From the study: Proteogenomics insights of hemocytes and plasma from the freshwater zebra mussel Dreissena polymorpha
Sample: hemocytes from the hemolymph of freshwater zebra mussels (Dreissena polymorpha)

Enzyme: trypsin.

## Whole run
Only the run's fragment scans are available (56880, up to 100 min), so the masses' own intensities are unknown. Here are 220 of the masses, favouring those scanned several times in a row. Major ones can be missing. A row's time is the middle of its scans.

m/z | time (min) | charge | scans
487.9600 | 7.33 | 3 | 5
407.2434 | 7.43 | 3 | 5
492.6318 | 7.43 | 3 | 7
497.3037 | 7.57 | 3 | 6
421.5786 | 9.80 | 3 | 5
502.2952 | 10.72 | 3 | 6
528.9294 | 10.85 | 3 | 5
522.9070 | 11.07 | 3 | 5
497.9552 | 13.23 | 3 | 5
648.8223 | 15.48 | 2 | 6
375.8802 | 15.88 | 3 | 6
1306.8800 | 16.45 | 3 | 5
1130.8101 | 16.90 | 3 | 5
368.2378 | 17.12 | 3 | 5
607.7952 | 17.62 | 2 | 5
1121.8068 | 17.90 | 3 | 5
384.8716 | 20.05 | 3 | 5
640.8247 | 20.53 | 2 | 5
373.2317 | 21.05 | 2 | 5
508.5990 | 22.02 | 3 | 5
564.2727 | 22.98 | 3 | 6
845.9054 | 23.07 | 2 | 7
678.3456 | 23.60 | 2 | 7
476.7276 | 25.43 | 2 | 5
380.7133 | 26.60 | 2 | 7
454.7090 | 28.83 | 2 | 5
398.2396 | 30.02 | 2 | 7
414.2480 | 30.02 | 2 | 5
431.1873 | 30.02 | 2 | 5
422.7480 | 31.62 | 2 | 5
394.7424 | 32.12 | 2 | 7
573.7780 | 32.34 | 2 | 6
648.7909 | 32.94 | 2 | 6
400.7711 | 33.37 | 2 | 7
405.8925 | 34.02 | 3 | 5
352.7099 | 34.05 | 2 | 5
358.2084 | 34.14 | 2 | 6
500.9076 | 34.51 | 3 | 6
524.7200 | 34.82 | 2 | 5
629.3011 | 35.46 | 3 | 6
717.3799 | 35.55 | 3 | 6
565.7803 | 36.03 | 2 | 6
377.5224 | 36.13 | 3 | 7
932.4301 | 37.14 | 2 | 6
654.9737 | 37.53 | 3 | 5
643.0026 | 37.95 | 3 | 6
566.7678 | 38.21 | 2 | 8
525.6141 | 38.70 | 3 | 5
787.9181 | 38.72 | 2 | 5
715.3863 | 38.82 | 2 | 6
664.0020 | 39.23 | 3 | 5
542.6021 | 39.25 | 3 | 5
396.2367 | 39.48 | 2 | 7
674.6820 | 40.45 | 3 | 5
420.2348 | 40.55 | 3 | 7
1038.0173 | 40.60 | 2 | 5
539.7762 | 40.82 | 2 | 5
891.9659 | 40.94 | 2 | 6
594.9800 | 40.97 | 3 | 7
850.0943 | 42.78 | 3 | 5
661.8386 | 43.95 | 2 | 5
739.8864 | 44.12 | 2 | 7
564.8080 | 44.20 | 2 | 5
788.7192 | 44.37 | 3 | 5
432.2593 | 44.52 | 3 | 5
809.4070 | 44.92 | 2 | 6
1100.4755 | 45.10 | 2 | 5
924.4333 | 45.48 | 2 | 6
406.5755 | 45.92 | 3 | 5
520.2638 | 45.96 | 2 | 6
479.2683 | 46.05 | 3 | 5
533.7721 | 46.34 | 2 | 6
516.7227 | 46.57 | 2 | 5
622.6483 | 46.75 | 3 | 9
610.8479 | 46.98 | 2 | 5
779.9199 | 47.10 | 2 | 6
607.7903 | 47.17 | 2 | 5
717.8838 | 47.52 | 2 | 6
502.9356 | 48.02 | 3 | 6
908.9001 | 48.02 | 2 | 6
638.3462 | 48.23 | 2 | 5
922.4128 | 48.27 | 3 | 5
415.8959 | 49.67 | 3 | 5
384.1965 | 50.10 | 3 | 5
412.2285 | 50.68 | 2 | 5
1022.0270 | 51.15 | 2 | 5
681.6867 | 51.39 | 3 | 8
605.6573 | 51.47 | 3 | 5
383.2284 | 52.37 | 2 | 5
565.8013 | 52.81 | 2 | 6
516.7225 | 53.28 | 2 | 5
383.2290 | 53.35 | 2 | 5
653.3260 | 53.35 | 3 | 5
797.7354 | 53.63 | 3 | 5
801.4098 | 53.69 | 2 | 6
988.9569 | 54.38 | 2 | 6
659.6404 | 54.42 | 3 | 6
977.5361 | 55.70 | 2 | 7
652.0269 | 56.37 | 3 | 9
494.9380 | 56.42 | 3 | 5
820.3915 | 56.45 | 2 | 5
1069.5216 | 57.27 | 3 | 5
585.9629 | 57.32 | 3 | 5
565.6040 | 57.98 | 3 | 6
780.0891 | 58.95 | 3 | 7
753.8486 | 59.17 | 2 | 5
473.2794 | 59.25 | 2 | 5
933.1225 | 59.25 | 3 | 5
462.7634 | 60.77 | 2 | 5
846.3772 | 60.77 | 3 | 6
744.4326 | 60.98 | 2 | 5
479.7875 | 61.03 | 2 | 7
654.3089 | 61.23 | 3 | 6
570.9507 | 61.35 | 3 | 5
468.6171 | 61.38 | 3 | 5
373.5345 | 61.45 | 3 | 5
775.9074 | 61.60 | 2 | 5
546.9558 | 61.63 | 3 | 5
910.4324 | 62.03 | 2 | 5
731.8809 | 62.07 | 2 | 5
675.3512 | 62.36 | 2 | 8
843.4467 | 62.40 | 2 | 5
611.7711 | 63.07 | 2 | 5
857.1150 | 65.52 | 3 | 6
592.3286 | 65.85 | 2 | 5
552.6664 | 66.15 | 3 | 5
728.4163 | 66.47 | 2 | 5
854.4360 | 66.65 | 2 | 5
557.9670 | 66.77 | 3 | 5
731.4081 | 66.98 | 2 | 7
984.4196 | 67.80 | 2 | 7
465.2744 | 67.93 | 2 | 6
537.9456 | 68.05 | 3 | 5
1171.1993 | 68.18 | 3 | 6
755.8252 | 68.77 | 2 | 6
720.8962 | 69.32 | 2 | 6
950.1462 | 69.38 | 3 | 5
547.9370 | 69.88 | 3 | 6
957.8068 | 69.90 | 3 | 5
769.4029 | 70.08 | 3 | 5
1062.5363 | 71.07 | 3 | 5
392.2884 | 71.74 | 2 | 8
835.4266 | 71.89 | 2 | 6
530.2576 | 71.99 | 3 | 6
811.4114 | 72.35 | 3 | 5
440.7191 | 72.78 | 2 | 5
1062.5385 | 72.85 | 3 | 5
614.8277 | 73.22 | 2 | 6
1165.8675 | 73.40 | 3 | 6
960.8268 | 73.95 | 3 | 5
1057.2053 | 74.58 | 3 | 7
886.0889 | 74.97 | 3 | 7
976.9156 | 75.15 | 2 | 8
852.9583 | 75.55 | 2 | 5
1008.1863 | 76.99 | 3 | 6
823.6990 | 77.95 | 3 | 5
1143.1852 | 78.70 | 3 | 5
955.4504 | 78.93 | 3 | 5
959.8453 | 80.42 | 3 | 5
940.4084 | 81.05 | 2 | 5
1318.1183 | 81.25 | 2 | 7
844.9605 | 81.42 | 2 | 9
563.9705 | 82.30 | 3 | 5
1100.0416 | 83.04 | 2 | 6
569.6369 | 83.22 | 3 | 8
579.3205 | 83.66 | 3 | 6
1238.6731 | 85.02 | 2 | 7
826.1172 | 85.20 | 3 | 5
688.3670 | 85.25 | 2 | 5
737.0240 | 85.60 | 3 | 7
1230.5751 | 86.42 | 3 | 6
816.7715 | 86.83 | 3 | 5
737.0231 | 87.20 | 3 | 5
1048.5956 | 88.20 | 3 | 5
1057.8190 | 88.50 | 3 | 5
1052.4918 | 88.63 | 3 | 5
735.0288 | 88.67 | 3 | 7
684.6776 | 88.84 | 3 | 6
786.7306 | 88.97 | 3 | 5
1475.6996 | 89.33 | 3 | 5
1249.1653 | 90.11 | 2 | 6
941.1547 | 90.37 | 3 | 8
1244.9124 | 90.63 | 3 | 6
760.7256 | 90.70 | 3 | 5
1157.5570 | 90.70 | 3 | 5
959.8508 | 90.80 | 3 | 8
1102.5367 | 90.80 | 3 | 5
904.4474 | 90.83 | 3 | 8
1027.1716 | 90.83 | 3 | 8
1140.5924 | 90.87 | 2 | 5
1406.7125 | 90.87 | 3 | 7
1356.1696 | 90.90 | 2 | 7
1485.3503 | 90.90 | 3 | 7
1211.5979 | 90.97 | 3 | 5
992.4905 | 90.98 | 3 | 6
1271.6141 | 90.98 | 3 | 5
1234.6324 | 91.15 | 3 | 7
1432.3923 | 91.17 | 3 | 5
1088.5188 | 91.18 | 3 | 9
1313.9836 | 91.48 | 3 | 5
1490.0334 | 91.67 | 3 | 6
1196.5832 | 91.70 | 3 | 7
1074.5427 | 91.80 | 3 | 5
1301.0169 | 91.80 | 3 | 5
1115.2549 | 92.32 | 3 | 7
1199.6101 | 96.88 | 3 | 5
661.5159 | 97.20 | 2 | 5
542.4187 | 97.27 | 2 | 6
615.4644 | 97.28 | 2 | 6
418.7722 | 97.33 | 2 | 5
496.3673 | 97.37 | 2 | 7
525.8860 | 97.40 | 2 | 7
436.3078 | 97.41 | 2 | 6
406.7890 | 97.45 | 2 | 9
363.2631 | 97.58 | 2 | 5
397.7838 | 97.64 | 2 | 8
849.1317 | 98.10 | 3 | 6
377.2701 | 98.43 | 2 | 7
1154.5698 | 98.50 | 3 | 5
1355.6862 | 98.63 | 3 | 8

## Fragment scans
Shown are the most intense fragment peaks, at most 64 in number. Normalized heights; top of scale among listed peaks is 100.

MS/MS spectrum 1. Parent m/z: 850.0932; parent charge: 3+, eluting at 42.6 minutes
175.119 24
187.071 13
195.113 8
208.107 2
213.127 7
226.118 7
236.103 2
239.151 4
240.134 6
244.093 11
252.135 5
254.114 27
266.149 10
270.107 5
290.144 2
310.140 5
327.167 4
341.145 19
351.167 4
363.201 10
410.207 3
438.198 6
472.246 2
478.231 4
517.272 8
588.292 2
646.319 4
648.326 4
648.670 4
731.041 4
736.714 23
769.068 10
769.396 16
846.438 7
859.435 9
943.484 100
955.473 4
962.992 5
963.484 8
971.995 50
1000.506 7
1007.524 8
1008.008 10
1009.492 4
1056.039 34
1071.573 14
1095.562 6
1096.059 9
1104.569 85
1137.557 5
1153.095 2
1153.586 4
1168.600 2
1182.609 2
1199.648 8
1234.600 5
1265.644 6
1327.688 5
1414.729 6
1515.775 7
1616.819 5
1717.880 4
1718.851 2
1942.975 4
Top candidate: DAGPPPAPQTTTSQQKPSLENIDR
Certainty: fair
Identified fragments:
175.119  y1+
187.071  b2+
195.113  internal PP
226.118  internal PQ
244.093  b3+
252.135  internal GPP
266.149  internal PPA
290.144  y2+
327.167  internal PQT
341.145  b4+
363.201  internal PPPA
438.198  b5+
472.246  y8++
517.272  y4+
646.319  y5+
769.068  y21+++
769.396  y21+++ M+1
846.438  y7+
859.435  y15++
943.484  y8+
962.992  y17-H2O++
963.484  y17-NH3++
971.995  y17++
1007.524  y18++
1056.039  y19++
1071.573  y9+
1095.562  y20-H2O++
1096.059  y20-NH3++
1104.569  y20++
1153.095  y21++
1182.609  y10-NH3+
1199.648  y10+
1327.688  y11+
1414.729  y12+
1515.775  y13+
1616.819  y14+
1717.880  y15+
1942.975  y17+

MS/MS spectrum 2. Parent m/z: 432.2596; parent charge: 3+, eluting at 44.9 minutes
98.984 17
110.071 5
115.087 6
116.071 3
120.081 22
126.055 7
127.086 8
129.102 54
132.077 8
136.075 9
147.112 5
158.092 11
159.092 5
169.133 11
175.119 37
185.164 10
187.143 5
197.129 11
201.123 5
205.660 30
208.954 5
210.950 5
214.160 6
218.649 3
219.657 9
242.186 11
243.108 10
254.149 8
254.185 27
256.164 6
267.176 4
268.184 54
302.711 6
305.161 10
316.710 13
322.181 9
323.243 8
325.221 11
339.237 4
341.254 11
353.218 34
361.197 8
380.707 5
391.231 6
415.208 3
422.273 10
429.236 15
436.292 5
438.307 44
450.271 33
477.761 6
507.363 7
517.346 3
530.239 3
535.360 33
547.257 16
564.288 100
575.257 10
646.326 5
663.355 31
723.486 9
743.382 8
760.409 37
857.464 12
Top candidate: LKVPPPVNQFR
Certainty: firm
Protein: 60S ribosomal protein L7a (DPMN_156138, A0A9D4J7A4)
Identified fragments:
120.081  imm. F
158.092  y1-NH3+
169.133  internal VP-CO
175.119  y1+
197.129  internal VP
219.657  b4++
242.186  b2+
243.108  internal NQ
268.184  b5++
305.161  y2-NH3+
316.710  b6++
323.243  b3-H2O+
325.221  internal KVP
341.254  b3+
380.707  y6++
391.231  internal VPPP
422.273  internal KVPP
429.236  y7++
438.307  b4+
477.761  y8++
507.363  a5+
517.346  b5-H2O+
535.360  b5+
547.257  y4-NH3+
564.288  y4+
646.326  y5-NH3+
663.355  y5+
743.382  y6-NH3+
760.409  y6+
857.464  y7+

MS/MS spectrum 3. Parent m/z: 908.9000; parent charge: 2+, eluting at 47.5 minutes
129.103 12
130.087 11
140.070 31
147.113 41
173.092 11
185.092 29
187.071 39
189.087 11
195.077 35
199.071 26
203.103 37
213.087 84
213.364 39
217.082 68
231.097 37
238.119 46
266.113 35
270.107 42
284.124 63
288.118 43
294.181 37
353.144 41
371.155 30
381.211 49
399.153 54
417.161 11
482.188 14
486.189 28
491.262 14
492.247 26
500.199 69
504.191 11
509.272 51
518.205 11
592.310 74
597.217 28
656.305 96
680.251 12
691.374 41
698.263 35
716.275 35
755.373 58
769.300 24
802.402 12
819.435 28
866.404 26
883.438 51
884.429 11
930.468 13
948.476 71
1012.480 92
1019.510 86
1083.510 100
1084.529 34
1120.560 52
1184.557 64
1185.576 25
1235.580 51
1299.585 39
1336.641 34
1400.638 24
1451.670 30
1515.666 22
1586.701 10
Top candidate: ETADTDTAEQVM(ox)QSFK
Certainty: firm
Protein: F-actin cross-linking protein (DPMN_090261, A0A9D4KXE1)
Identified fragments:
129.103  y1-H2O+
130.087  y1-NH3+
147.113  y1+
173.092  internal TA
187.071  internal AD
189.087  internal DT-CO
199.071  internal DT-H2O
203.103  a2+
213.087  b2-H2O+
217.082  internal DT
231.097  b2+
270.107  internal TAD-H2O
284.124  b3-H2O+
288.118  internal TAD
294.181  y2+
381.211  y3+
399.153  b4-H2O+
417.161  b4+
491.262  y4-H2O+
492.247  y4-NH3+
500.199  b5-H2O+
509.272  y4+
518.205  b5+
592.310  y5-CH4SO+
656.305  y5+
691.374  y6-CH4SO+
716.275  b7-H2O+
755.373  y6+
819.435  y7-CH4SO+
866.404  y7-NH3+
883.438  y7+
948.476  y8-CH4SO+
1012.480  y8+
1019.510  y9-CH4SO+
1083.510  y9+
1120.560  y10-CH4SO+
1184.557  y10+
1235.580  y11-CH4SO+
1299.585  y11+
1336.641  y12-CH4SO+
1400.638  y12+
1451.670  y13-CH4SO+
1515.666  y13+
1586.701  y14+

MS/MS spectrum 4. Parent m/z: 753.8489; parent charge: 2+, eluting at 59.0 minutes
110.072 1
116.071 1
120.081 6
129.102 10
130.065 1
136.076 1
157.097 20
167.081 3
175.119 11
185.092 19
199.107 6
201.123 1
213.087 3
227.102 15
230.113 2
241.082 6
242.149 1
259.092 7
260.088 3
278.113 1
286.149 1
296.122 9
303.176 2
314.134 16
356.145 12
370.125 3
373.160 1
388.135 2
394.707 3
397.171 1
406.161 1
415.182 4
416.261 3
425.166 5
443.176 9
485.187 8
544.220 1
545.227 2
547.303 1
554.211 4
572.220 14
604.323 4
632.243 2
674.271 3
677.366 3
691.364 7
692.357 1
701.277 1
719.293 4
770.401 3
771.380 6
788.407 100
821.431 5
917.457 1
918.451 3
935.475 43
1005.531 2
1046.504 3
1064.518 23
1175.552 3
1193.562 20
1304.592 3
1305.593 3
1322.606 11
Top candidate: SPEEEFPSGMLQR
Certainty: firm
Protein: Rho GDP-dissociation inhibitor (DPMN_025019, A0A9D4LPZ7)
Identified fragments:
120.081  imm. F
157.097  a2+
167.081  b2-H2O+
175.119  y1+
185.092  b2+
199.107  internal PE-CO
227.102  internal PE
241.082  internal EE-H2O
242.149  internal LQ
259.092  internal EE
286.149  y2-NH3+
296.122  b3-H2O+
303.176  y2+
314.134  b3+
356.145  internal PEE
370.125  internal EEE-H2O
388.135  internal EEE
394.707  y7++
406.161  internal EEF
415.182  a4+
416.261  y3+
425.166  b4-H2O+
443.176  b4+
485.187  internal PEEE
544.220  a5+
547.303  y4+
554.211  b5-H2O+
572.220  b5+
604.323  y5+
701.277  b6-H2O+
719.293  b6+
770.401  y7-H2O+
771.380  y7-NH3+
788.407  y7+
917.457  y8-H2O+
918.451  y8-NH3+
935.475  y8+
1046.504  y9-H2O+
1064.518  y9+
1175.552  y10-H2O+
1193.562  y10+
1304.592  y11-H2O+
1305.593  y11-H2O+ M+1
1322.606  y11+

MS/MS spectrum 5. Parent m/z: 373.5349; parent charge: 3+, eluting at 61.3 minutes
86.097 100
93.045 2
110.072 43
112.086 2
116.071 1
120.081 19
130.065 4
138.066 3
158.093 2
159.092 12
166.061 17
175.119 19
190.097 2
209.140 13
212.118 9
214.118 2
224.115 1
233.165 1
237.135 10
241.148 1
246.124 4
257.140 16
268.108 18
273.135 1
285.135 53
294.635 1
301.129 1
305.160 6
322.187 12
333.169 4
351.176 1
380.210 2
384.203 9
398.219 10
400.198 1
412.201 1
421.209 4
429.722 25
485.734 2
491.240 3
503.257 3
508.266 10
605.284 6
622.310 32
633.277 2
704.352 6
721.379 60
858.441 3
Top candidate: IFHVNWFR
Certainty: firm
Protein: phosphoenolpyruvate carboxykinase (GTP) (DPMN_174514, A0A9D4E6I1)
Identified fragments:
86.097  imm. L/I
110.072  imm. H
112.086  imm. R-NH3
120.081  imm. F
158.093  y1-NH3+
159.092  imm. W
175.119  y1+
209.140  internal HV-CO
214.118  internal VN
233.165  a2+
237.135  internal HV
246.124  y3-NH3++
257.140  internal FH-CO
273.135  internal NW-CO
285.135  internal FH
301.129  internal NW
305.160  y2-NH3+
322.187  y2+
351.176  internal HVN
380.210  b3-H2O+
384.203  internal FHV
398.219  b3+
400.198  internal VNW
421.209  y6-NH3++
429.722  y6++
491.240  y3-NH3+
503.257  y7++
508.266  y3+
605.284  y4-NH3+
622.310  y4+
704.352  y5-NH3+
721.379  y5+
858.441  y6+

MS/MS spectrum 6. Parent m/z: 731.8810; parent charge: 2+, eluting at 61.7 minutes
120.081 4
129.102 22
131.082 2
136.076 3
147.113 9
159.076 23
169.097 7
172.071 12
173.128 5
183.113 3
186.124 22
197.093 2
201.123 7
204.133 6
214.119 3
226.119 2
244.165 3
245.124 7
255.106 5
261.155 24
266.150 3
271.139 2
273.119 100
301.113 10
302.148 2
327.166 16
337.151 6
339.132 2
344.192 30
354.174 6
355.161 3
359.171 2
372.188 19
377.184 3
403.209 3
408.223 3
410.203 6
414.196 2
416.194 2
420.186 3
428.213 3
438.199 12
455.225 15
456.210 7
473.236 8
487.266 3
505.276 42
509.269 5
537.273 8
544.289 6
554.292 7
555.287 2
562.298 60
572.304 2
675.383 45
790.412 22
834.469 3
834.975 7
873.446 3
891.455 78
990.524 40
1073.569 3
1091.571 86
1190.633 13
Top candidate: TGNVTVTDLGPFGGK
Certainty: firm
Protein: Jacalin-type lectin domain-containing protein (DPMN_032081, A0A9D4M163)
Identified fragments:
120.081  imm. F
129.102  y1-H2O+
131.082  a2+
147.113  y1+
159.076  b2+
172.071  internal GN
173.128  internal VT-CO
183.113  internal VT-H2O
186.124  y2-H2O+
201.123  internal VT
204.133  y2+
214.119  internal NV
245.124  a3+
255.106  b3-H2O+
261.155  y3+
271.139  internal GNV
273.119  b3+
302.148  internal GPF
344.192  a4+
354.174  b4-H2O+
355.161  b4-NH3+
359.171  internal GPFG
372.188  b4+
408.223  y4+
455.225  b5-H2O+
456.210  b5-NH3+
473.236  b5+
505.276  y5+
554.292  b6-H2O+
562.298  y6+
572.304  b6+
675.383  y7+
790.412  y8+
873.446  y9-H2O+
891.455  y9+
990.524  y10+
1073.569  y11-H2O+
1091.571  y11+
1190.633  y12+

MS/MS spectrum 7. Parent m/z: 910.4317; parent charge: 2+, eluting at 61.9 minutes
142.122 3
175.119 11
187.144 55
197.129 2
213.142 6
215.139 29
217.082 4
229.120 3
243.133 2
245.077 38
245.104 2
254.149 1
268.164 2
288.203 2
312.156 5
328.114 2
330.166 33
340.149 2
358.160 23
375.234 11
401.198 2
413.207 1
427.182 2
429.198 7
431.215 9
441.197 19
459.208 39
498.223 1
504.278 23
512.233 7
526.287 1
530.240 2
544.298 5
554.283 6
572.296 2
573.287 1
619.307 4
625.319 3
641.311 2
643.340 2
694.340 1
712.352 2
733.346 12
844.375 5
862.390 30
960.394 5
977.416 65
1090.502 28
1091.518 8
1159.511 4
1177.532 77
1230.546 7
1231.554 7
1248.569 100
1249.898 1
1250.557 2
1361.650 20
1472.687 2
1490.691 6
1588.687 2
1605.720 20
Top candidate: TIDEIASIDENDESLR
Certainty: firm
Protein: Uncharacterized protein (DPMN_025020, A0A9D4LSH6)
Identified fragments:
175.119  y1+
187.144  a2+
197.129  b2-H2O+
215.139  b2+
217.082  internal ES
229.120  internal ID
243.133  internal EI
245.077  internal DE
288.203  y2+
312.156  b3-H2O+
330.166  b3+
340.149  internal IDE-H2O
358.160  internal IDE
375.234  y3+
429.198  internal DEIA
431.215  a4+
441.197  b4-H2O+
459.208  b4+
504.278  y4+
544.298  a5+
554.283  b5-H2O+
572.296  b5+
619.307  y5+
625.319  b6-H2O+
712.352  b7-H2O+
733.346  y6+
844.375  y7-H2O+
862.390  y7+
960.394  y8-NH3+
977.416  y8+
1090.502  y9+
1159.511  y10-H2O+
1177.532  y10+
1230.546  y11-H2O+
1231.554  y11-NH3+
1248.569  y11+
1361.650  y12+
1472.687  y13-H2O+
1490.691  y13+
1588.687  y14-NH3+
1605.720  y14+

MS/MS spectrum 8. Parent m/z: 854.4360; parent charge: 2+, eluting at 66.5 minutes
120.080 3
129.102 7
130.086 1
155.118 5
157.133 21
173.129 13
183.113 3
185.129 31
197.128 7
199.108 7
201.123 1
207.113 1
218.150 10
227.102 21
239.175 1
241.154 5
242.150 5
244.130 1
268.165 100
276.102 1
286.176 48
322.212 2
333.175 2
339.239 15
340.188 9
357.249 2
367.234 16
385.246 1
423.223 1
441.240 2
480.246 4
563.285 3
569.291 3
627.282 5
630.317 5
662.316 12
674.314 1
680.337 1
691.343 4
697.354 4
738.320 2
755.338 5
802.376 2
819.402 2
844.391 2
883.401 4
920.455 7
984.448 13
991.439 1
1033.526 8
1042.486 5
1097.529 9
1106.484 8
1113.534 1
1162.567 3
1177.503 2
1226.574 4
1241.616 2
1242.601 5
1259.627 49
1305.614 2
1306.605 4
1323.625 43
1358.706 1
Top candidate: ALTVPELTQQM(ox)FDAK
Certainty: firm
Protein: Tubulin beta chain (DPMN_108111, A0A9D4K8G6)
Identified fragments:
120.080  imm. F
129.102  y1-H2O+
130.086  y1-NH3+
157.133  a2+
185.129  b2+
197.128  internal VP
199.108  internal PE-CO
201.123  y2-NH3+
218.150  y2+
227.102  internal PE
268.165  b3-H2O+
276.102  internal QM(ox)
286.176  b3+
333.175  y3+
340.188  internal PEL
357.249  a4+
367.234  b4-H2O+
385.246  b4+
480.246  y4+
563.285  y5-CH4SO+
569.291  internal PELTQ
627.282  y5+
630.317  y11-CH4SO++
662.316  y11++
691.343  y6-CH4SO+
697.354  internal PELTQQ
738.320  y6-NH3+
755.338  y6+
819.402  y7-CH4SO+
883.401  y7+
984.448  y8+
1033.526  y9-CH4SO+
1097.529  y9+
1226.574  y10+
1259.627  y11-CH4SO+
1305.614  y11-H2O+
1306.605  y11-NH3+
1323.625  y11+

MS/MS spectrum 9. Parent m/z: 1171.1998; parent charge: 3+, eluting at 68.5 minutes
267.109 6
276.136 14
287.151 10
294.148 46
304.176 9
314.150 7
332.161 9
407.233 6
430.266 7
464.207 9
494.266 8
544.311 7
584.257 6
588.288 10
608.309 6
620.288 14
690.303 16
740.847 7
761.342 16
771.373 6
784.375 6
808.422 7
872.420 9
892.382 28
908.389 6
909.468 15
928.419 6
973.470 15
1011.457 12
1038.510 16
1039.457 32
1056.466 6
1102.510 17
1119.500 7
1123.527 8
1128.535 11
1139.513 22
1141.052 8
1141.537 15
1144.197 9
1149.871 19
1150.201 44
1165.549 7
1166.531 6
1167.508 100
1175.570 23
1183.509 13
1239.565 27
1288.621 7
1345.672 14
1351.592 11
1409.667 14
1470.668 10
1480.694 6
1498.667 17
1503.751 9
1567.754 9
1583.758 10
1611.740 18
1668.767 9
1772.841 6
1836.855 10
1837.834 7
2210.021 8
Top candidate: FRC(cam)PEAMFQPSFLGM(ox)ESAGIHETTYNSIM(ox)K
Certainty: firm
Protein: Actin (DPMN_090958, A0A9D4QYS5)
Identified fragments:
267.109  internal HE
276.136  y2-H2O+
287.151  b2-NH3+
294.148  y2+
304.176  b2+
314.150  internal PSF-H2O
332.161  internal PSF
407.233  y3+
430.266  y4-CH4SO+
464.207  b3+
494.266  y4+
544.311  y5-CH4SO+
584.257  b9++
588.288  y10-CH4SO++
608.309  y5+
620.288  y10++
690.303  b5+
761.342  b6+
771.373  y6+
784.375  y14++
808.422  y7-CH4SO+
872.420  y7+
892.382  b7+
909.468  y8-CH4SO+
973.470  y8+
1011.457  a8+
1038.510  y9-CH4SO+
1039.457  b8+
1102.510  y9+
1139.513  a9+
1149.871  precursor-CH4SO+++
1150.201  precursor-CH4SO+++ M+1
1167.508  b9+
1175.570  y10-CH4SO+
1239.565  y10+
1345.672  y12-CH4SO+
1351.592  b11+
1409.667  y12+
1470.668  a12+
1480.694  y13+
1498.667  b12+
1503.751  y14-CH4SO+
1567.754  y14+
1583.758  a13+
1611.740  b13+
1668.767  b14+
1836.855  y17-CH4SO+

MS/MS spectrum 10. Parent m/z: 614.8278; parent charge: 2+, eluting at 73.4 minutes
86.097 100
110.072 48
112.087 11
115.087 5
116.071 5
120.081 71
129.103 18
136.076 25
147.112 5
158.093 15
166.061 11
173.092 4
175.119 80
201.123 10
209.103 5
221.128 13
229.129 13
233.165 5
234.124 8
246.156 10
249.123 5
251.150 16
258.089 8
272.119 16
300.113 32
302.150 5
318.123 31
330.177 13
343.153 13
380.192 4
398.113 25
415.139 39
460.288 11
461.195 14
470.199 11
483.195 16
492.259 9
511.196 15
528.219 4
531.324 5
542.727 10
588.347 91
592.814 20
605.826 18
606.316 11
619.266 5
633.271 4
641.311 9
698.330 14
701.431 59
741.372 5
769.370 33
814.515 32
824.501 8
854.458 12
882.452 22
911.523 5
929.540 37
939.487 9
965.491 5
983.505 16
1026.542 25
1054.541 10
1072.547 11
Top candidate: C(pyrocam)RDIIGALTAR
Certainty: fair
Protein: Uncharacterized protein (DPMN_028424, A0A9D4LUP7), if the peptide is right
Identified fragments:
86.097  imm. L/I
112.087  imm. R-NH3
158.093  y1-NH3+
173.092  internal TA
175.119  y1+
229.129  y2-NH3+
246.156  y2+
272.119  a2+
300.113  b2+
330.177  y3-NH3+
398.113  b3-NH3+
415.139  b3+
460.288  y4+
492.259  b9++
511.196  b4-NH3+
528.219  b4+
531.324  y5+
588.347  y6+
605.826  precursor-H2O++
606.316  precursor-NH3++
641.311  b5+
698.330  b6+
701.431  y7+
741.372  a7+
769.370  b7+
814.515  y8+
854.458  a8+
882.452  b8+
911.523  y9-H2O+
929.540  y9+
965.491  b9-H2O+
983.505  b9+
1026.542  a10+
1054.541  b10+

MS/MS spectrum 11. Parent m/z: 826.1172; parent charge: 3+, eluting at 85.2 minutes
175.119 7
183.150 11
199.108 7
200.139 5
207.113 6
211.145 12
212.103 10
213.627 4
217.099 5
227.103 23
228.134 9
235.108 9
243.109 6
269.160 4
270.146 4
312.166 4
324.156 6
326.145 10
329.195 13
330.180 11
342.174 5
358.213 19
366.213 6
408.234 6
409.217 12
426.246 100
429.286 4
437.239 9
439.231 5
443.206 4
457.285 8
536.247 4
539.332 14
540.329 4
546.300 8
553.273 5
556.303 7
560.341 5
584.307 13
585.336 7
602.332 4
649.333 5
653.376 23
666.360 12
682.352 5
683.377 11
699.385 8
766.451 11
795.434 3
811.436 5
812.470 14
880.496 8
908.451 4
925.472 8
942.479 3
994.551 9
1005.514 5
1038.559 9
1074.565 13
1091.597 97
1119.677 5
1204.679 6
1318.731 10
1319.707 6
Top candidate: FSIPEPLFVQNLPNNLNLPPGR
Certainty: firm
Protein: VWFA domain-containing protein (DPMN_143807, A0A9D4JKC9)
Identified fragments:
175.119  y1+
183.150  internal IP-CO
199.108  internal PE-CO
200.139  internal VQ-CO
207.113  a2+
211.145  internal IP
212.103  internal PN
213.627  y4++
217.099  b2-H2O+
227.103  internal PE
228.134  internal VQ
235.108  b2+
243.109  internal QN
312.166  y3-NH3+
324.156  internal PEP
326.145  internal PNN
329.195  y3+
330.180  b3-H2O+
358.213  internal PLF
408.234  y4-H2O+
409.217  y4-NH3+
426.246  y4+
437.239  internal IPEP
439.231  internal NLPN
457.285  internal PLFV
539.332  y5+
546.300  y10++
553.273  internal PNNLN
584.307  internal PEPLF
585.336  internal PLFVQ
653.376  y6+
666.360  internal PNNLNL
683.377  internal PEPLFV
699.385  internal PLFVQN
766.451  y7+
880.496  y8+
994.551  y9+
1074.565  y10-NH3+
1091.597  y10+
1204.679  y11+
1318.731  y12+

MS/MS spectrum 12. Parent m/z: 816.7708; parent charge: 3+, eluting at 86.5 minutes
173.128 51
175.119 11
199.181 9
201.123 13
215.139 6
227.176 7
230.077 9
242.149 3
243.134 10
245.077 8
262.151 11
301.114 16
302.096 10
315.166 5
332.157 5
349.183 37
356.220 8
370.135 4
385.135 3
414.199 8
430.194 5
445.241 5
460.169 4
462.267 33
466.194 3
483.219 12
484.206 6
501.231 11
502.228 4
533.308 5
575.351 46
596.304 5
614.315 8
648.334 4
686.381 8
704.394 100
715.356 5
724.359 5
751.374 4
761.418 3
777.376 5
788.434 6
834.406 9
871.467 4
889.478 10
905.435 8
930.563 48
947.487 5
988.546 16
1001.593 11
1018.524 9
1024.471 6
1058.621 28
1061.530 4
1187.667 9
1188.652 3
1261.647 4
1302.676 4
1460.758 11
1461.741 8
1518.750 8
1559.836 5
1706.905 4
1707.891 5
Top candidate: SINDAIKFVGTDEGALIEILSSR
Certainty: firm
Protein: Annexin (DPMN_098065, A0A9D4R6A9)
Identified fragments:
173.128  a2+
175.119  y1+
199.181  internal LI-CO
201.123  b2+
215.139  internal IE-CO
227.176  internal LI
230.077  internal ND
242.149  internal GAL
243.134  internal IE
245.077  internal DE
262.151  y2+
301.114  internal NDA
302.096  internal DEG
315.166  b3+
332.157  y3-NH3+
349.183  y3+
356.220  internal LIE
414.199  internal INDA
430.194  b4+
445.241  b8++
462.267  y4+
483.219  b5-H2O+
484.206  b5-NH3+
501.231  b5+
575.351  y5+
596.304  b6-H2O+
614.315  b6+
686.381  y6-H2O+
704.394  y6+
715.356  b14-H2O++
724.359  b14++
871.467  b8-H2O+
889.478  b8+
930.563  y8+
988.546  b9+
1001.593  y9+
1058.621  y10+
1187.667  y11+
1261.647  b12+
1460.758  y14+
1518.750  b15+
1559.836  y15+
1706.905  y16+

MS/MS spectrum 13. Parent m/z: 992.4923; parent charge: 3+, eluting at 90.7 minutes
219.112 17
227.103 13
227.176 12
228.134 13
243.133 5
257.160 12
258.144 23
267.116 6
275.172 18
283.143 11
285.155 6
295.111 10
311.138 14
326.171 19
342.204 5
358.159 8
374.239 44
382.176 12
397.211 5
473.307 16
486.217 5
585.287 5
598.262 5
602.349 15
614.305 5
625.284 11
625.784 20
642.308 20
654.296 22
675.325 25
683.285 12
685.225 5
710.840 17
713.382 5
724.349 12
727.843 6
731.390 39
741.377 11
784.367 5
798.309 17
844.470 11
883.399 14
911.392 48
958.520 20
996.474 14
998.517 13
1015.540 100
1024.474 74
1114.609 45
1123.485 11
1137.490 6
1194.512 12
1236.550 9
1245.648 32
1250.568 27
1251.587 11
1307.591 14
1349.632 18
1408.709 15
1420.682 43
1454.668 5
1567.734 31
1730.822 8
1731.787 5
Top candidate: ILDGEMDHIPEVAFYMVGNIEEVVQK
Certainty: firm
Protein: ATP synthase subunit beta (DPMN_063231, A0A9D4HJY7)
Identified fragments:
219.112  internal AF
227.103  internal PE
227.176  b2+
228.134  internal NI
243.133  internal IE
257.160  y2-H2O+
258.144  y2-NH3+
267.116  internal YM-CO
275.172  y2+
283.143  internal FY-CO
285.155  internal GNI
295.111  internal YM
311.138  internal FY
326.171  internal PEV
342.204  b3+
358.159  internal EEV
374.239  y3+
382.176  internal AFY
473.307  y4+
486.217  internal NIEE
602.349  y5+
625.784  b11++
675.325  b12++
710.840  b13++
713.382  y6-H2O+
731.390  y6+
784.367  b14++
844.470  y7+
883.399  a8+
911.392  b8+
958.520  y8+
996.474  a9+
998.517  y9-NH3+
1015.540  y9+
1024.474  b9+
1114.609  y10+
1245.648  y11+
1250.568  b11+
1349.632  b12+
1408.709  y12+
1420.682  b13+
1567.734  b14+
1730.822  b15+

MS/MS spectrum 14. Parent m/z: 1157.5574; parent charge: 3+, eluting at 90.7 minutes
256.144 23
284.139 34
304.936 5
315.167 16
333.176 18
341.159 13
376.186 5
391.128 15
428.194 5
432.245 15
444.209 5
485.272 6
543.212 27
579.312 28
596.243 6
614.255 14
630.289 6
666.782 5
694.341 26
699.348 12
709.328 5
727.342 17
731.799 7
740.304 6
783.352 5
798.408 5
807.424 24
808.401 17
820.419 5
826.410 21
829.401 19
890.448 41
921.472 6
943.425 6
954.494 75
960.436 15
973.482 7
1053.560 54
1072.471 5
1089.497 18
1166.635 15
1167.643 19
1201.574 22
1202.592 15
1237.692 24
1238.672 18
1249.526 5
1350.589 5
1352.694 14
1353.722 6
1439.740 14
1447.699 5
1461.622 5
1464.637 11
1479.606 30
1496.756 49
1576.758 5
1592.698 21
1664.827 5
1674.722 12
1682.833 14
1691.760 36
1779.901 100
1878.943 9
Top candidate: LNKETNEMEC(cam)TEIVPWGSDALVFLDFVEGK
Certainty: firm
Protein: Fascin (DPMN_023724, A0A9D4LMM8)
Identified fragments:
256.144  internal PW-CO
284.139  internal PW
315.167  y3-H2O+
333.176  y3+
341.159  internal PWG
376.186  internal FLD
391.128  internal EC(cam)T
428.194  internal PWGS
432.245  y4+
485.272  b4+
579.312  y5+
614.255  internal PWGSDA
666.782  b11-H2O++
694.341  y6+
731.799  b12-NH3++
740.304  b12++
807.424  y7+
829.401  b7+
890.448  y16++
943.425  b8-NH3+
954.494  y8+
960.436  b8+
1053.560  y9+
1072.471  b9-NH3+
1089.497  b9+
1166.635  y10+
1167.643  y10+ M+1
1237.692  y11+
1249.526  b10+
1350.589  b11+
1352.694  y12+
1439.740  y13+
1461.622  b12-H2O+
1479.606  b12+
1496.756  y14+
1592.698  b13+
1664.827  y15-H2O+
1674.722  b14-NH3+
1682.833  y15+
1691.760  b14+
1779.901  y16+
1878.943  y17+

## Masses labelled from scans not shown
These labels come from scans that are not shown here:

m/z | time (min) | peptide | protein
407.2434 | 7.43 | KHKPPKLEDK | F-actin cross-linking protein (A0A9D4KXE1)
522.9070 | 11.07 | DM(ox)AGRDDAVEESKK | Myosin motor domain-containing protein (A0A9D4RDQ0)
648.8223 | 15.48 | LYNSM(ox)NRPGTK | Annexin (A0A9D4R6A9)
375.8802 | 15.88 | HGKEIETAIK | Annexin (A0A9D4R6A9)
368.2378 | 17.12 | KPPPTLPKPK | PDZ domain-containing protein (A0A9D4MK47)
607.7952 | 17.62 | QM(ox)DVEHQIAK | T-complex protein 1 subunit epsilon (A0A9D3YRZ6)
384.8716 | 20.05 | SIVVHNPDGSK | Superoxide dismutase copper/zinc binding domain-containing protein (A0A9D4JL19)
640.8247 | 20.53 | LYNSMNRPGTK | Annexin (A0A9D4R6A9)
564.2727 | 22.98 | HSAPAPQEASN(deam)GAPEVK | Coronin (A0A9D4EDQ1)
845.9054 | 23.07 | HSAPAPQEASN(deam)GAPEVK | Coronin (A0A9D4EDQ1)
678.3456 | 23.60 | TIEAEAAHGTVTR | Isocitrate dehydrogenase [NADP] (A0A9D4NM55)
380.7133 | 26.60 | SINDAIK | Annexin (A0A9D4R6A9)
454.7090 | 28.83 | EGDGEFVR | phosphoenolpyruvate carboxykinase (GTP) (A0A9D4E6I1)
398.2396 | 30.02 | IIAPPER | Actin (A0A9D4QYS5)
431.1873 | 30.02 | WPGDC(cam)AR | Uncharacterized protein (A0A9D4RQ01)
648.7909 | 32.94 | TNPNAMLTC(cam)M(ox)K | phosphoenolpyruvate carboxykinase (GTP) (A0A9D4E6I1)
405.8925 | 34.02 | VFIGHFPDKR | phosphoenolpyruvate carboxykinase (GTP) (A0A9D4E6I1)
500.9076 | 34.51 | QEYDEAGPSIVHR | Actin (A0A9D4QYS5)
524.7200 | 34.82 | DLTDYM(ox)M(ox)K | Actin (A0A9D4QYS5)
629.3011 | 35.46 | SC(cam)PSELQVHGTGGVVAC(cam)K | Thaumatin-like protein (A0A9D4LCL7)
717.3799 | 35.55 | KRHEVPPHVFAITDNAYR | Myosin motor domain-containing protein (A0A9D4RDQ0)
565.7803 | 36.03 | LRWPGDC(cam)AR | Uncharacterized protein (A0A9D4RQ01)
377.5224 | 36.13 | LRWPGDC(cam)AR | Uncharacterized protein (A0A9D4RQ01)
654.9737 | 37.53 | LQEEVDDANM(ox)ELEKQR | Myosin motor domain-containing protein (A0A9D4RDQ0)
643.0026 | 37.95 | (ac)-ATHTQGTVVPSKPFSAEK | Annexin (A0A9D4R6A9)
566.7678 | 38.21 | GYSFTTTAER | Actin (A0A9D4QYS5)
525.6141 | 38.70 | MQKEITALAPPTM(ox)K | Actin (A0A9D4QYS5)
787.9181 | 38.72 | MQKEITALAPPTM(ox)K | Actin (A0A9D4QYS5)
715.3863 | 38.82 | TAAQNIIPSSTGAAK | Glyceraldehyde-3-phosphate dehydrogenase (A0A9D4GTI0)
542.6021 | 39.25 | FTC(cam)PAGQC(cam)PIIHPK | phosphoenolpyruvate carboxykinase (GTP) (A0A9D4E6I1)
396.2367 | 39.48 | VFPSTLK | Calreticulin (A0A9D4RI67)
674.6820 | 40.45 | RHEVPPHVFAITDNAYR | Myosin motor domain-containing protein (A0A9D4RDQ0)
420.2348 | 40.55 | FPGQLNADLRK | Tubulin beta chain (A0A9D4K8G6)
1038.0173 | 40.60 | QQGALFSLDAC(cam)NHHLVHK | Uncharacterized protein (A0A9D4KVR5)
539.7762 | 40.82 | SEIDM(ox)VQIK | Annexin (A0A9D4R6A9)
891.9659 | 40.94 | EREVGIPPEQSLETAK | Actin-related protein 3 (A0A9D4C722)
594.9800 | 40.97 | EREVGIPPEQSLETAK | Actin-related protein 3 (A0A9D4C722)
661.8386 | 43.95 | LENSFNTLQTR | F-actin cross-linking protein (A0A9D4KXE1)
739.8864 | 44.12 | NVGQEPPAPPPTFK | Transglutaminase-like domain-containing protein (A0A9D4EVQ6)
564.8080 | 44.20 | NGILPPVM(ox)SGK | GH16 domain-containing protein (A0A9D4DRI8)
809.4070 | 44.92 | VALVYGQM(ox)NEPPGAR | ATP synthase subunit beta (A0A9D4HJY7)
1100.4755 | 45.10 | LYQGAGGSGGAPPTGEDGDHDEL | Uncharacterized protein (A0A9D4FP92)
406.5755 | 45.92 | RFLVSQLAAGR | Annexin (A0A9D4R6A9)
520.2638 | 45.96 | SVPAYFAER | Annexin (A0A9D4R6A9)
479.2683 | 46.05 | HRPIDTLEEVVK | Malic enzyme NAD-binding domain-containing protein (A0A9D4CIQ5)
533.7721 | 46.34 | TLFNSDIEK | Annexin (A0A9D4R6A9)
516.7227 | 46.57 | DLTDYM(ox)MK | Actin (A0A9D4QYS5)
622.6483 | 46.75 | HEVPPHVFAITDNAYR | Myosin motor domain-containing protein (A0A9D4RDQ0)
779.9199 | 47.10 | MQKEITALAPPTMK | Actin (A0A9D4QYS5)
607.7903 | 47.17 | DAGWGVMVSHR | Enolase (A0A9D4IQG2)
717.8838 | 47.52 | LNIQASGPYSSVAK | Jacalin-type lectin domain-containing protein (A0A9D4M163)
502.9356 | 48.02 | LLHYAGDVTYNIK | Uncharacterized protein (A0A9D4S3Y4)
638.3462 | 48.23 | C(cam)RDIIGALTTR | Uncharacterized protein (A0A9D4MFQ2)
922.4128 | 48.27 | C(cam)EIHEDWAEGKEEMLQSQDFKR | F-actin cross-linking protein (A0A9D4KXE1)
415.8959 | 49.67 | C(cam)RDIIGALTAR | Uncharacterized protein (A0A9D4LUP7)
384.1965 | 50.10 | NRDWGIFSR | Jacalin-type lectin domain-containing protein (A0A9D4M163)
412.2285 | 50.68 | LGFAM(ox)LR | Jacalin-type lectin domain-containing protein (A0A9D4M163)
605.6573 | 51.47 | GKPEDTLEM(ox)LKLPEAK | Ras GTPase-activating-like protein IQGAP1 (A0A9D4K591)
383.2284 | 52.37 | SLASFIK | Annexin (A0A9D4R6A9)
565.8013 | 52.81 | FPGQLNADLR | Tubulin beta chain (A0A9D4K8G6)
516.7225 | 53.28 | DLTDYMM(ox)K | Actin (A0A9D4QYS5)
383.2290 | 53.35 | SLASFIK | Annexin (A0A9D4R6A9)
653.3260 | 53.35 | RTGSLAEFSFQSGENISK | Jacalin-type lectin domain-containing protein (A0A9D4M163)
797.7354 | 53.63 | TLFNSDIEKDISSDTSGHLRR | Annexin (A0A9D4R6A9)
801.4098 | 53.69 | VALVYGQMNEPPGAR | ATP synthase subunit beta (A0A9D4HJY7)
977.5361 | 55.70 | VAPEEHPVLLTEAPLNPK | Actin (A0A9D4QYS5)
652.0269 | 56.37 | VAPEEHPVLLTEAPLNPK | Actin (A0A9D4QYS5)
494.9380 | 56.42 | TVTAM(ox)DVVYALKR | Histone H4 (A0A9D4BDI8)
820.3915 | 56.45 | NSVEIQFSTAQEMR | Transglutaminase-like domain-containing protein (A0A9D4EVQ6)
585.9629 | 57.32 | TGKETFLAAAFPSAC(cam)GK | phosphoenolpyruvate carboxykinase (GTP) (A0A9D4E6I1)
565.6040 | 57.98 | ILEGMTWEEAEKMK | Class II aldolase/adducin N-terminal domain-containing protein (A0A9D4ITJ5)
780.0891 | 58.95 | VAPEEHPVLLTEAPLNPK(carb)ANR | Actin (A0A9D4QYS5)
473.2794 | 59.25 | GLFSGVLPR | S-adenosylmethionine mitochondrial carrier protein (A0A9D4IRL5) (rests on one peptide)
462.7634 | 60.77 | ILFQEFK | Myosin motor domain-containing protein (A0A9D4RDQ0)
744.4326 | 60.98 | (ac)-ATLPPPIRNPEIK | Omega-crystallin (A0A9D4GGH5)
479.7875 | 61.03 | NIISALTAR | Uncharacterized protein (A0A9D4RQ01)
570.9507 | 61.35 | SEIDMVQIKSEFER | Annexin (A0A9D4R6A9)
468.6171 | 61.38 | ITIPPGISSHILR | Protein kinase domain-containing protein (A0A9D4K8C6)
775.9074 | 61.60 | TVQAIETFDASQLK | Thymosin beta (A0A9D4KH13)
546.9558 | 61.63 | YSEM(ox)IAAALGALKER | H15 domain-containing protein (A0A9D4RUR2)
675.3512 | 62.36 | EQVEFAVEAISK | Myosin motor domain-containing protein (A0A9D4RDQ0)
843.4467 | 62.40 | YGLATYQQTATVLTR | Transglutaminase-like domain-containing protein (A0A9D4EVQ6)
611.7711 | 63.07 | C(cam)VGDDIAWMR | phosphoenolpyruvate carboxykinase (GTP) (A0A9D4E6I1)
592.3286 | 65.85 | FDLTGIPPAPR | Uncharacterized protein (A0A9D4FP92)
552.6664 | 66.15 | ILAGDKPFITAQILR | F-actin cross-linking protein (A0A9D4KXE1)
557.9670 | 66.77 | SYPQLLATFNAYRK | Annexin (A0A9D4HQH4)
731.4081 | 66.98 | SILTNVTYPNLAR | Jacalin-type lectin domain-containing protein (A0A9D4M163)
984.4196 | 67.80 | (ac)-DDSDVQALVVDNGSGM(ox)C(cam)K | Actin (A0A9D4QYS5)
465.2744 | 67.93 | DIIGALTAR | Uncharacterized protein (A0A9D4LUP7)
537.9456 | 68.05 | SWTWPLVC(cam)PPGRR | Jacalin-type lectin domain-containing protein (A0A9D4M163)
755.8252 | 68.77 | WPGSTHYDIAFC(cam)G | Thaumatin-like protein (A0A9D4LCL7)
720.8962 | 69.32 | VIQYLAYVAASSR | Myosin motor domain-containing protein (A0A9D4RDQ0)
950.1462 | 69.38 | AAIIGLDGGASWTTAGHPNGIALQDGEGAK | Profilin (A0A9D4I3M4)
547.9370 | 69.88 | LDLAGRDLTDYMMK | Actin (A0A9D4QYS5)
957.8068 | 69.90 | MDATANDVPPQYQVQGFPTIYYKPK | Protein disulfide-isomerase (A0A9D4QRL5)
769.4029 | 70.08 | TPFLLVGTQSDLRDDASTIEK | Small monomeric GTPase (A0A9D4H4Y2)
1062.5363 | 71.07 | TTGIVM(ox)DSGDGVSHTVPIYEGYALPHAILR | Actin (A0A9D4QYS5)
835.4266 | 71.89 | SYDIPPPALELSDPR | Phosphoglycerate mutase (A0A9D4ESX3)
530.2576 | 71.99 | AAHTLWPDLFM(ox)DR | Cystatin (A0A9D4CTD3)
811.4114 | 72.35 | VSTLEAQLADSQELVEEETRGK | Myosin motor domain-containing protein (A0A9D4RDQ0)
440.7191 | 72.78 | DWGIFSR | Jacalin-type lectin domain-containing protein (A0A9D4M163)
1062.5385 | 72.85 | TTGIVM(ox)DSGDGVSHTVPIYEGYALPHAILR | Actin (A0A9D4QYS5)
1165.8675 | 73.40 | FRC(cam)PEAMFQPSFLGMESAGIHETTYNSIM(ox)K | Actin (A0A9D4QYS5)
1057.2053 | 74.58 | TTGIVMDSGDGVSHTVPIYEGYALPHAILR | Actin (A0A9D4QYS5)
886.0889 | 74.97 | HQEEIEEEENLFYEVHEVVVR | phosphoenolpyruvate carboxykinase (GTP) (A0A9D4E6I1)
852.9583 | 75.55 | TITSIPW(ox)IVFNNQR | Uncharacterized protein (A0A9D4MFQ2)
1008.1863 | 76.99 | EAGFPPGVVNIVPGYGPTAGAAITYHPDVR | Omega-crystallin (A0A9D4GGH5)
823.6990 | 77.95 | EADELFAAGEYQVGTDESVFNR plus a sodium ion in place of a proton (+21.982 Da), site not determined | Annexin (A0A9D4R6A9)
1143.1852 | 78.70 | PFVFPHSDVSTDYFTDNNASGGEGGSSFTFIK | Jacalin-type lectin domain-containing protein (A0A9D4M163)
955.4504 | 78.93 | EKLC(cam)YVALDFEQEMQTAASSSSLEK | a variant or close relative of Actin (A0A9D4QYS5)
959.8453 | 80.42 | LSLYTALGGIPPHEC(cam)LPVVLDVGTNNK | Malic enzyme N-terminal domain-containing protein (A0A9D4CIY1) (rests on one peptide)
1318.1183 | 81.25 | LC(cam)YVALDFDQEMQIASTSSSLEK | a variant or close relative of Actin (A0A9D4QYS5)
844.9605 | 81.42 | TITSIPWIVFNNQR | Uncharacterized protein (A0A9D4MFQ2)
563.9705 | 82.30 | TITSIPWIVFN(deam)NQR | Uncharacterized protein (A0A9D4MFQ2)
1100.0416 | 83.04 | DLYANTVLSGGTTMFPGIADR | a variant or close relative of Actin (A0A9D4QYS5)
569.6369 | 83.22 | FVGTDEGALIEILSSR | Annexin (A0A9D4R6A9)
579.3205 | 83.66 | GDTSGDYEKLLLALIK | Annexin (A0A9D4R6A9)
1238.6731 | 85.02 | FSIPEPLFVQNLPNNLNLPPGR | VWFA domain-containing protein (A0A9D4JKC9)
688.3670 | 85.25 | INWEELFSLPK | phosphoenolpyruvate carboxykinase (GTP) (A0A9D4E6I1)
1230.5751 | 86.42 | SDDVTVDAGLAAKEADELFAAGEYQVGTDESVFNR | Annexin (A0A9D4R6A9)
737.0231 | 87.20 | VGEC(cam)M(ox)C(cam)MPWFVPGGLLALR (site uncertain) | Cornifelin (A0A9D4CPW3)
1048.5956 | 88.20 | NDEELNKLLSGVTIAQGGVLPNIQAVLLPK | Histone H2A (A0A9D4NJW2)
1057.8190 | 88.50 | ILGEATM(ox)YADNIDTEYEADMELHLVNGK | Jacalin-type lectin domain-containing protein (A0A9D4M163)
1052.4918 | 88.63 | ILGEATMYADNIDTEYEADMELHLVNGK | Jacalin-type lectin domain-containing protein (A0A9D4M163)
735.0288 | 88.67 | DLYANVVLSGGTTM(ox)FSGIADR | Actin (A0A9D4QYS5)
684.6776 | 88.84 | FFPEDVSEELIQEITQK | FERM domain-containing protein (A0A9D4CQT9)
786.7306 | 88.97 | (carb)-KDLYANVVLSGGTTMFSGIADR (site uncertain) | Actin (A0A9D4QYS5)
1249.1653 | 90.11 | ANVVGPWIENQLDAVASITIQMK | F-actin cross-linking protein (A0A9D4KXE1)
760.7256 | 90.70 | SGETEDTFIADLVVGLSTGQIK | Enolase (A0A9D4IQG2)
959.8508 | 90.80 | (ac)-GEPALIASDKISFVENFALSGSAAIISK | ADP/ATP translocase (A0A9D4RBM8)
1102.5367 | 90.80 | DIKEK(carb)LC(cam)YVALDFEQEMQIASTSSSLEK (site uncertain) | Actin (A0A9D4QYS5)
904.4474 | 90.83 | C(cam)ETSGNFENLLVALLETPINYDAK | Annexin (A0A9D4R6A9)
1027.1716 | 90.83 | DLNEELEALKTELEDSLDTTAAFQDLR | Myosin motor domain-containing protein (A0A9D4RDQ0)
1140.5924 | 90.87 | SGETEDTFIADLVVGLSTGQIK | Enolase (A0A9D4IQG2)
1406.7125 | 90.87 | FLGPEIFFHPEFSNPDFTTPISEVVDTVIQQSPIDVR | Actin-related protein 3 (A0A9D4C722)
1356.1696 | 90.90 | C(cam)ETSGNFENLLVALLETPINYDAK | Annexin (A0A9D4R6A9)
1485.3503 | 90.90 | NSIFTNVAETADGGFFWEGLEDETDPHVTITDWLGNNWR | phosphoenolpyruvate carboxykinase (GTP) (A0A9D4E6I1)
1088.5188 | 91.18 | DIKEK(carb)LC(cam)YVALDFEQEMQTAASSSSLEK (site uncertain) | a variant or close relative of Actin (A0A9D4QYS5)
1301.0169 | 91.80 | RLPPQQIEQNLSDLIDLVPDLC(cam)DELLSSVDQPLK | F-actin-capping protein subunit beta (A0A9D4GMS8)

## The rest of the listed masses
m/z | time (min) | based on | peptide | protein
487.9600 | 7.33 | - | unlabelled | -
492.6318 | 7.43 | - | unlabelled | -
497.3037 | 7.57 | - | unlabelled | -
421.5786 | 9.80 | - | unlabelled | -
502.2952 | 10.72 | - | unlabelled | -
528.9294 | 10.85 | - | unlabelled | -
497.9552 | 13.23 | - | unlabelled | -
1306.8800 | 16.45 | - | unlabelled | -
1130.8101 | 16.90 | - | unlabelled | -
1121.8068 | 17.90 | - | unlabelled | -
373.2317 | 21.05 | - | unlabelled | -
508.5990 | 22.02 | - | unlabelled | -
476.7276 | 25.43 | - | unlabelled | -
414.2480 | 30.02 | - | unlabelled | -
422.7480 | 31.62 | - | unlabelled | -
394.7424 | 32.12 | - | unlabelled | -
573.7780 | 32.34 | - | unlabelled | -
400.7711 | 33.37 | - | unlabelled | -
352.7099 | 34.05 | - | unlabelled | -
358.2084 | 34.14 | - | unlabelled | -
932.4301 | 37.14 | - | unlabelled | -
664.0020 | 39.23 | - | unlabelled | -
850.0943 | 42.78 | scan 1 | DAGPPPAPQTTTSQQKPSLENIDR (uncertain) | -
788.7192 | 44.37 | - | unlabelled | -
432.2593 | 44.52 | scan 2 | LKVPPPVNQFR | 60S ribosomal protein L7a (A0A9D4J7A4)
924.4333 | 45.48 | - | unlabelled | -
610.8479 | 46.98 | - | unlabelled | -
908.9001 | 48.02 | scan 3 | ETADTDTAEQVM(ox)QSFK | F-actin cross-linking protein (A0A9D4KXE1)
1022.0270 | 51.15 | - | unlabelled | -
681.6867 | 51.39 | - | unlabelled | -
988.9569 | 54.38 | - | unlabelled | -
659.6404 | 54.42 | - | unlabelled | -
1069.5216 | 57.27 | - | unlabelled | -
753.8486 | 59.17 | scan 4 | SPEEEFPSGMLQR | Rho GDP-dissociation inhibitor (A0A9D4LPZ7)
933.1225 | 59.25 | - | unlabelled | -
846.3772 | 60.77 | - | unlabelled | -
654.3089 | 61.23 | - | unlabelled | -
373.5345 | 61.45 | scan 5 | IFHVNWFR | phosphoenolpyruvate carboxykinase (GTP) (A0A9D4E6I1)
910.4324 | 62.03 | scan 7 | TIDEIASIDENDESLR | Uncharacterized protein (A0A9D4LSH6)
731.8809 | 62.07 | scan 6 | TGNVTVTDLGPFGGK | Jacalin-type lectin domain-containing protein (A0A9D4M163)
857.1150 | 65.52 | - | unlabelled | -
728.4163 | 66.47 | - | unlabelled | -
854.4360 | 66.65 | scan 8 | ALTVPELTQQM(ox)FDAK | Tubulin beta chain (A0A9D4K8G6)
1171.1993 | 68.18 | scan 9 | FRC(cam)PEAMFQPSFLGM(ox)ESAGIHETTYNSIM(ox)K | Actin (A0A9D4QYS5)
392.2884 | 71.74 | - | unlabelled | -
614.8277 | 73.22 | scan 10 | C(pyrocam)RDIIGALTAR (uncertain) | Uncharacterized protein (A0A9D4LUP7), if the peptide is right
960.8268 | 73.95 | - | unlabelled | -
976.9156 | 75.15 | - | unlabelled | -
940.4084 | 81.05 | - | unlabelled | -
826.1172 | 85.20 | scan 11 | FSIPEPLFVQNLPNNLNLPPGR | VWFA domain-containing protein (A0A9D4JKC9)
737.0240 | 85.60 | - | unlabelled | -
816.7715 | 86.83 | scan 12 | SINDAIKFVGTDEGALIEILSSR | Annexin (A0A9D4R6A9)
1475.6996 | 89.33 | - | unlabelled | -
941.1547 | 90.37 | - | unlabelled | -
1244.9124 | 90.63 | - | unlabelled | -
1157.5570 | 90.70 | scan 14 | LNKETNEMEC(cam)TEIVPWGSDALVFLDFVEGK | Fascin (A0A9D4LMM8)
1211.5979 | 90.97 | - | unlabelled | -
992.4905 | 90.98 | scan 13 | ILDGEMDHIPEVAFYMVGNIEEVVQK | ATP synthase subunit beta (A0A9D4HJY7)
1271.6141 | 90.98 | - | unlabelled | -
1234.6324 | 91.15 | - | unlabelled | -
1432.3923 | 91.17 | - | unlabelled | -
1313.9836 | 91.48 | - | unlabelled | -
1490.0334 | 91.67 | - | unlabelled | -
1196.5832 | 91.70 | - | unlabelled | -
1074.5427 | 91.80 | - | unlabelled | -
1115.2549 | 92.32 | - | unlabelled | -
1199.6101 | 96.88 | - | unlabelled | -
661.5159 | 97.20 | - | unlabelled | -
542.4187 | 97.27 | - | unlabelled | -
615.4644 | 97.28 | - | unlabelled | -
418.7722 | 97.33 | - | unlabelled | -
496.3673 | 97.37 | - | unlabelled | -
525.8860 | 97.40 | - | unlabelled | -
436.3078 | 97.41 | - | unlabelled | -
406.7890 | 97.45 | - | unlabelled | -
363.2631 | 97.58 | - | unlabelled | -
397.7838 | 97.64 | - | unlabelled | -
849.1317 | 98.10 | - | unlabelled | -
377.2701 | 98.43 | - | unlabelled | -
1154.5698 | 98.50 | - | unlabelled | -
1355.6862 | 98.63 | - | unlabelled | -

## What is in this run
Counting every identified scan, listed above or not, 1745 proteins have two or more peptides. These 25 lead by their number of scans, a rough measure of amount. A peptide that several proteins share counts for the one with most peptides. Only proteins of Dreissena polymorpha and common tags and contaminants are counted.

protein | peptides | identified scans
Actin (DPMN_090958, A0A9D4QYS5) | 98 | 1315
Myosin motor domain-containing protein (DPMN_026642, A0A9D4RDQ0) | 247 | 1050
Annexin (DPMN_098065, A0A9D4R6A9) | 60 | 753
phosphoenolpyruvate carboxykinase (GTP) (DPMN_174514, A0A9D4E6I1) | 82 | 427
F-actin cross-linking protein (DPMN_090261, A0A9D4KXE1) | 98 | 386
Uncharacterized protein (DPMN_118122, A0A9D4JN80) | 156 | 380
Jacalin-type lectin domain-containing protein (DPMN_032081, A0A9D4M163) | 41 | 250
Transglutaminase-like domain-containing protein (DPMN_165243, A0A9D4EVQ6) | 69 | 210
SH3 domain-containing protein (DPMN_194384, A0A9D3XYY4) | 122 | 202
Alpha-2-macroglobulin (DPMN_107739, A0A9D4K7I7) | 72 | 198
Tubulin beta chain (DPMN_108111, A0A9D4K8G6) | 46 | 186
Ras GTPase-activating-like protein IQGAP1 (DPMN_106592, A0A9D4K591) | 73 | 185
Histone H3 (DPMN_003385, A0A9D4IEX5) | 15 | 183
FERM domain-containing protein (DPMN_055454, A0A9D4CQT9) | 58 | 180
Vinculin (DPMN_012852, A0A9D4N7T8) | 71 | 150
Omega-crystallin (DPMN_143512, A0A9D4GGH5) | 46 | 138
Enolase (DPMN_159151, A0A9D4IQG2) | 38 | 136
Glyceraldehyde-3-phosphate dehydrogenase (DPMN_123012, A0A9D4GTI0) | 32 | 129
ATP synthase subunit beta (DPMN_063231, A0A9D4HJY7) | 31 | 128
Elongation factor 1-alpha (Q9U5V4) | 38 | 127
Tr-type G domain-containing protein (DPMN_107685, A0A9D4K7C8) | 54 | 123
VWFA domain-containing protein (DPMN_143807, A0A9D4JKC9) | 43 | 123
Uncharacterized protein (DPMN_156142, A0A9D4FP92) | 43 | 121
Transglutaminase-like domain-containing protein (DPMN_169876, A0A9D4DXB5) | 55 | 119
Actin-related protein 3 (DPMN_061012, A0A9D4C722) | 29 | 116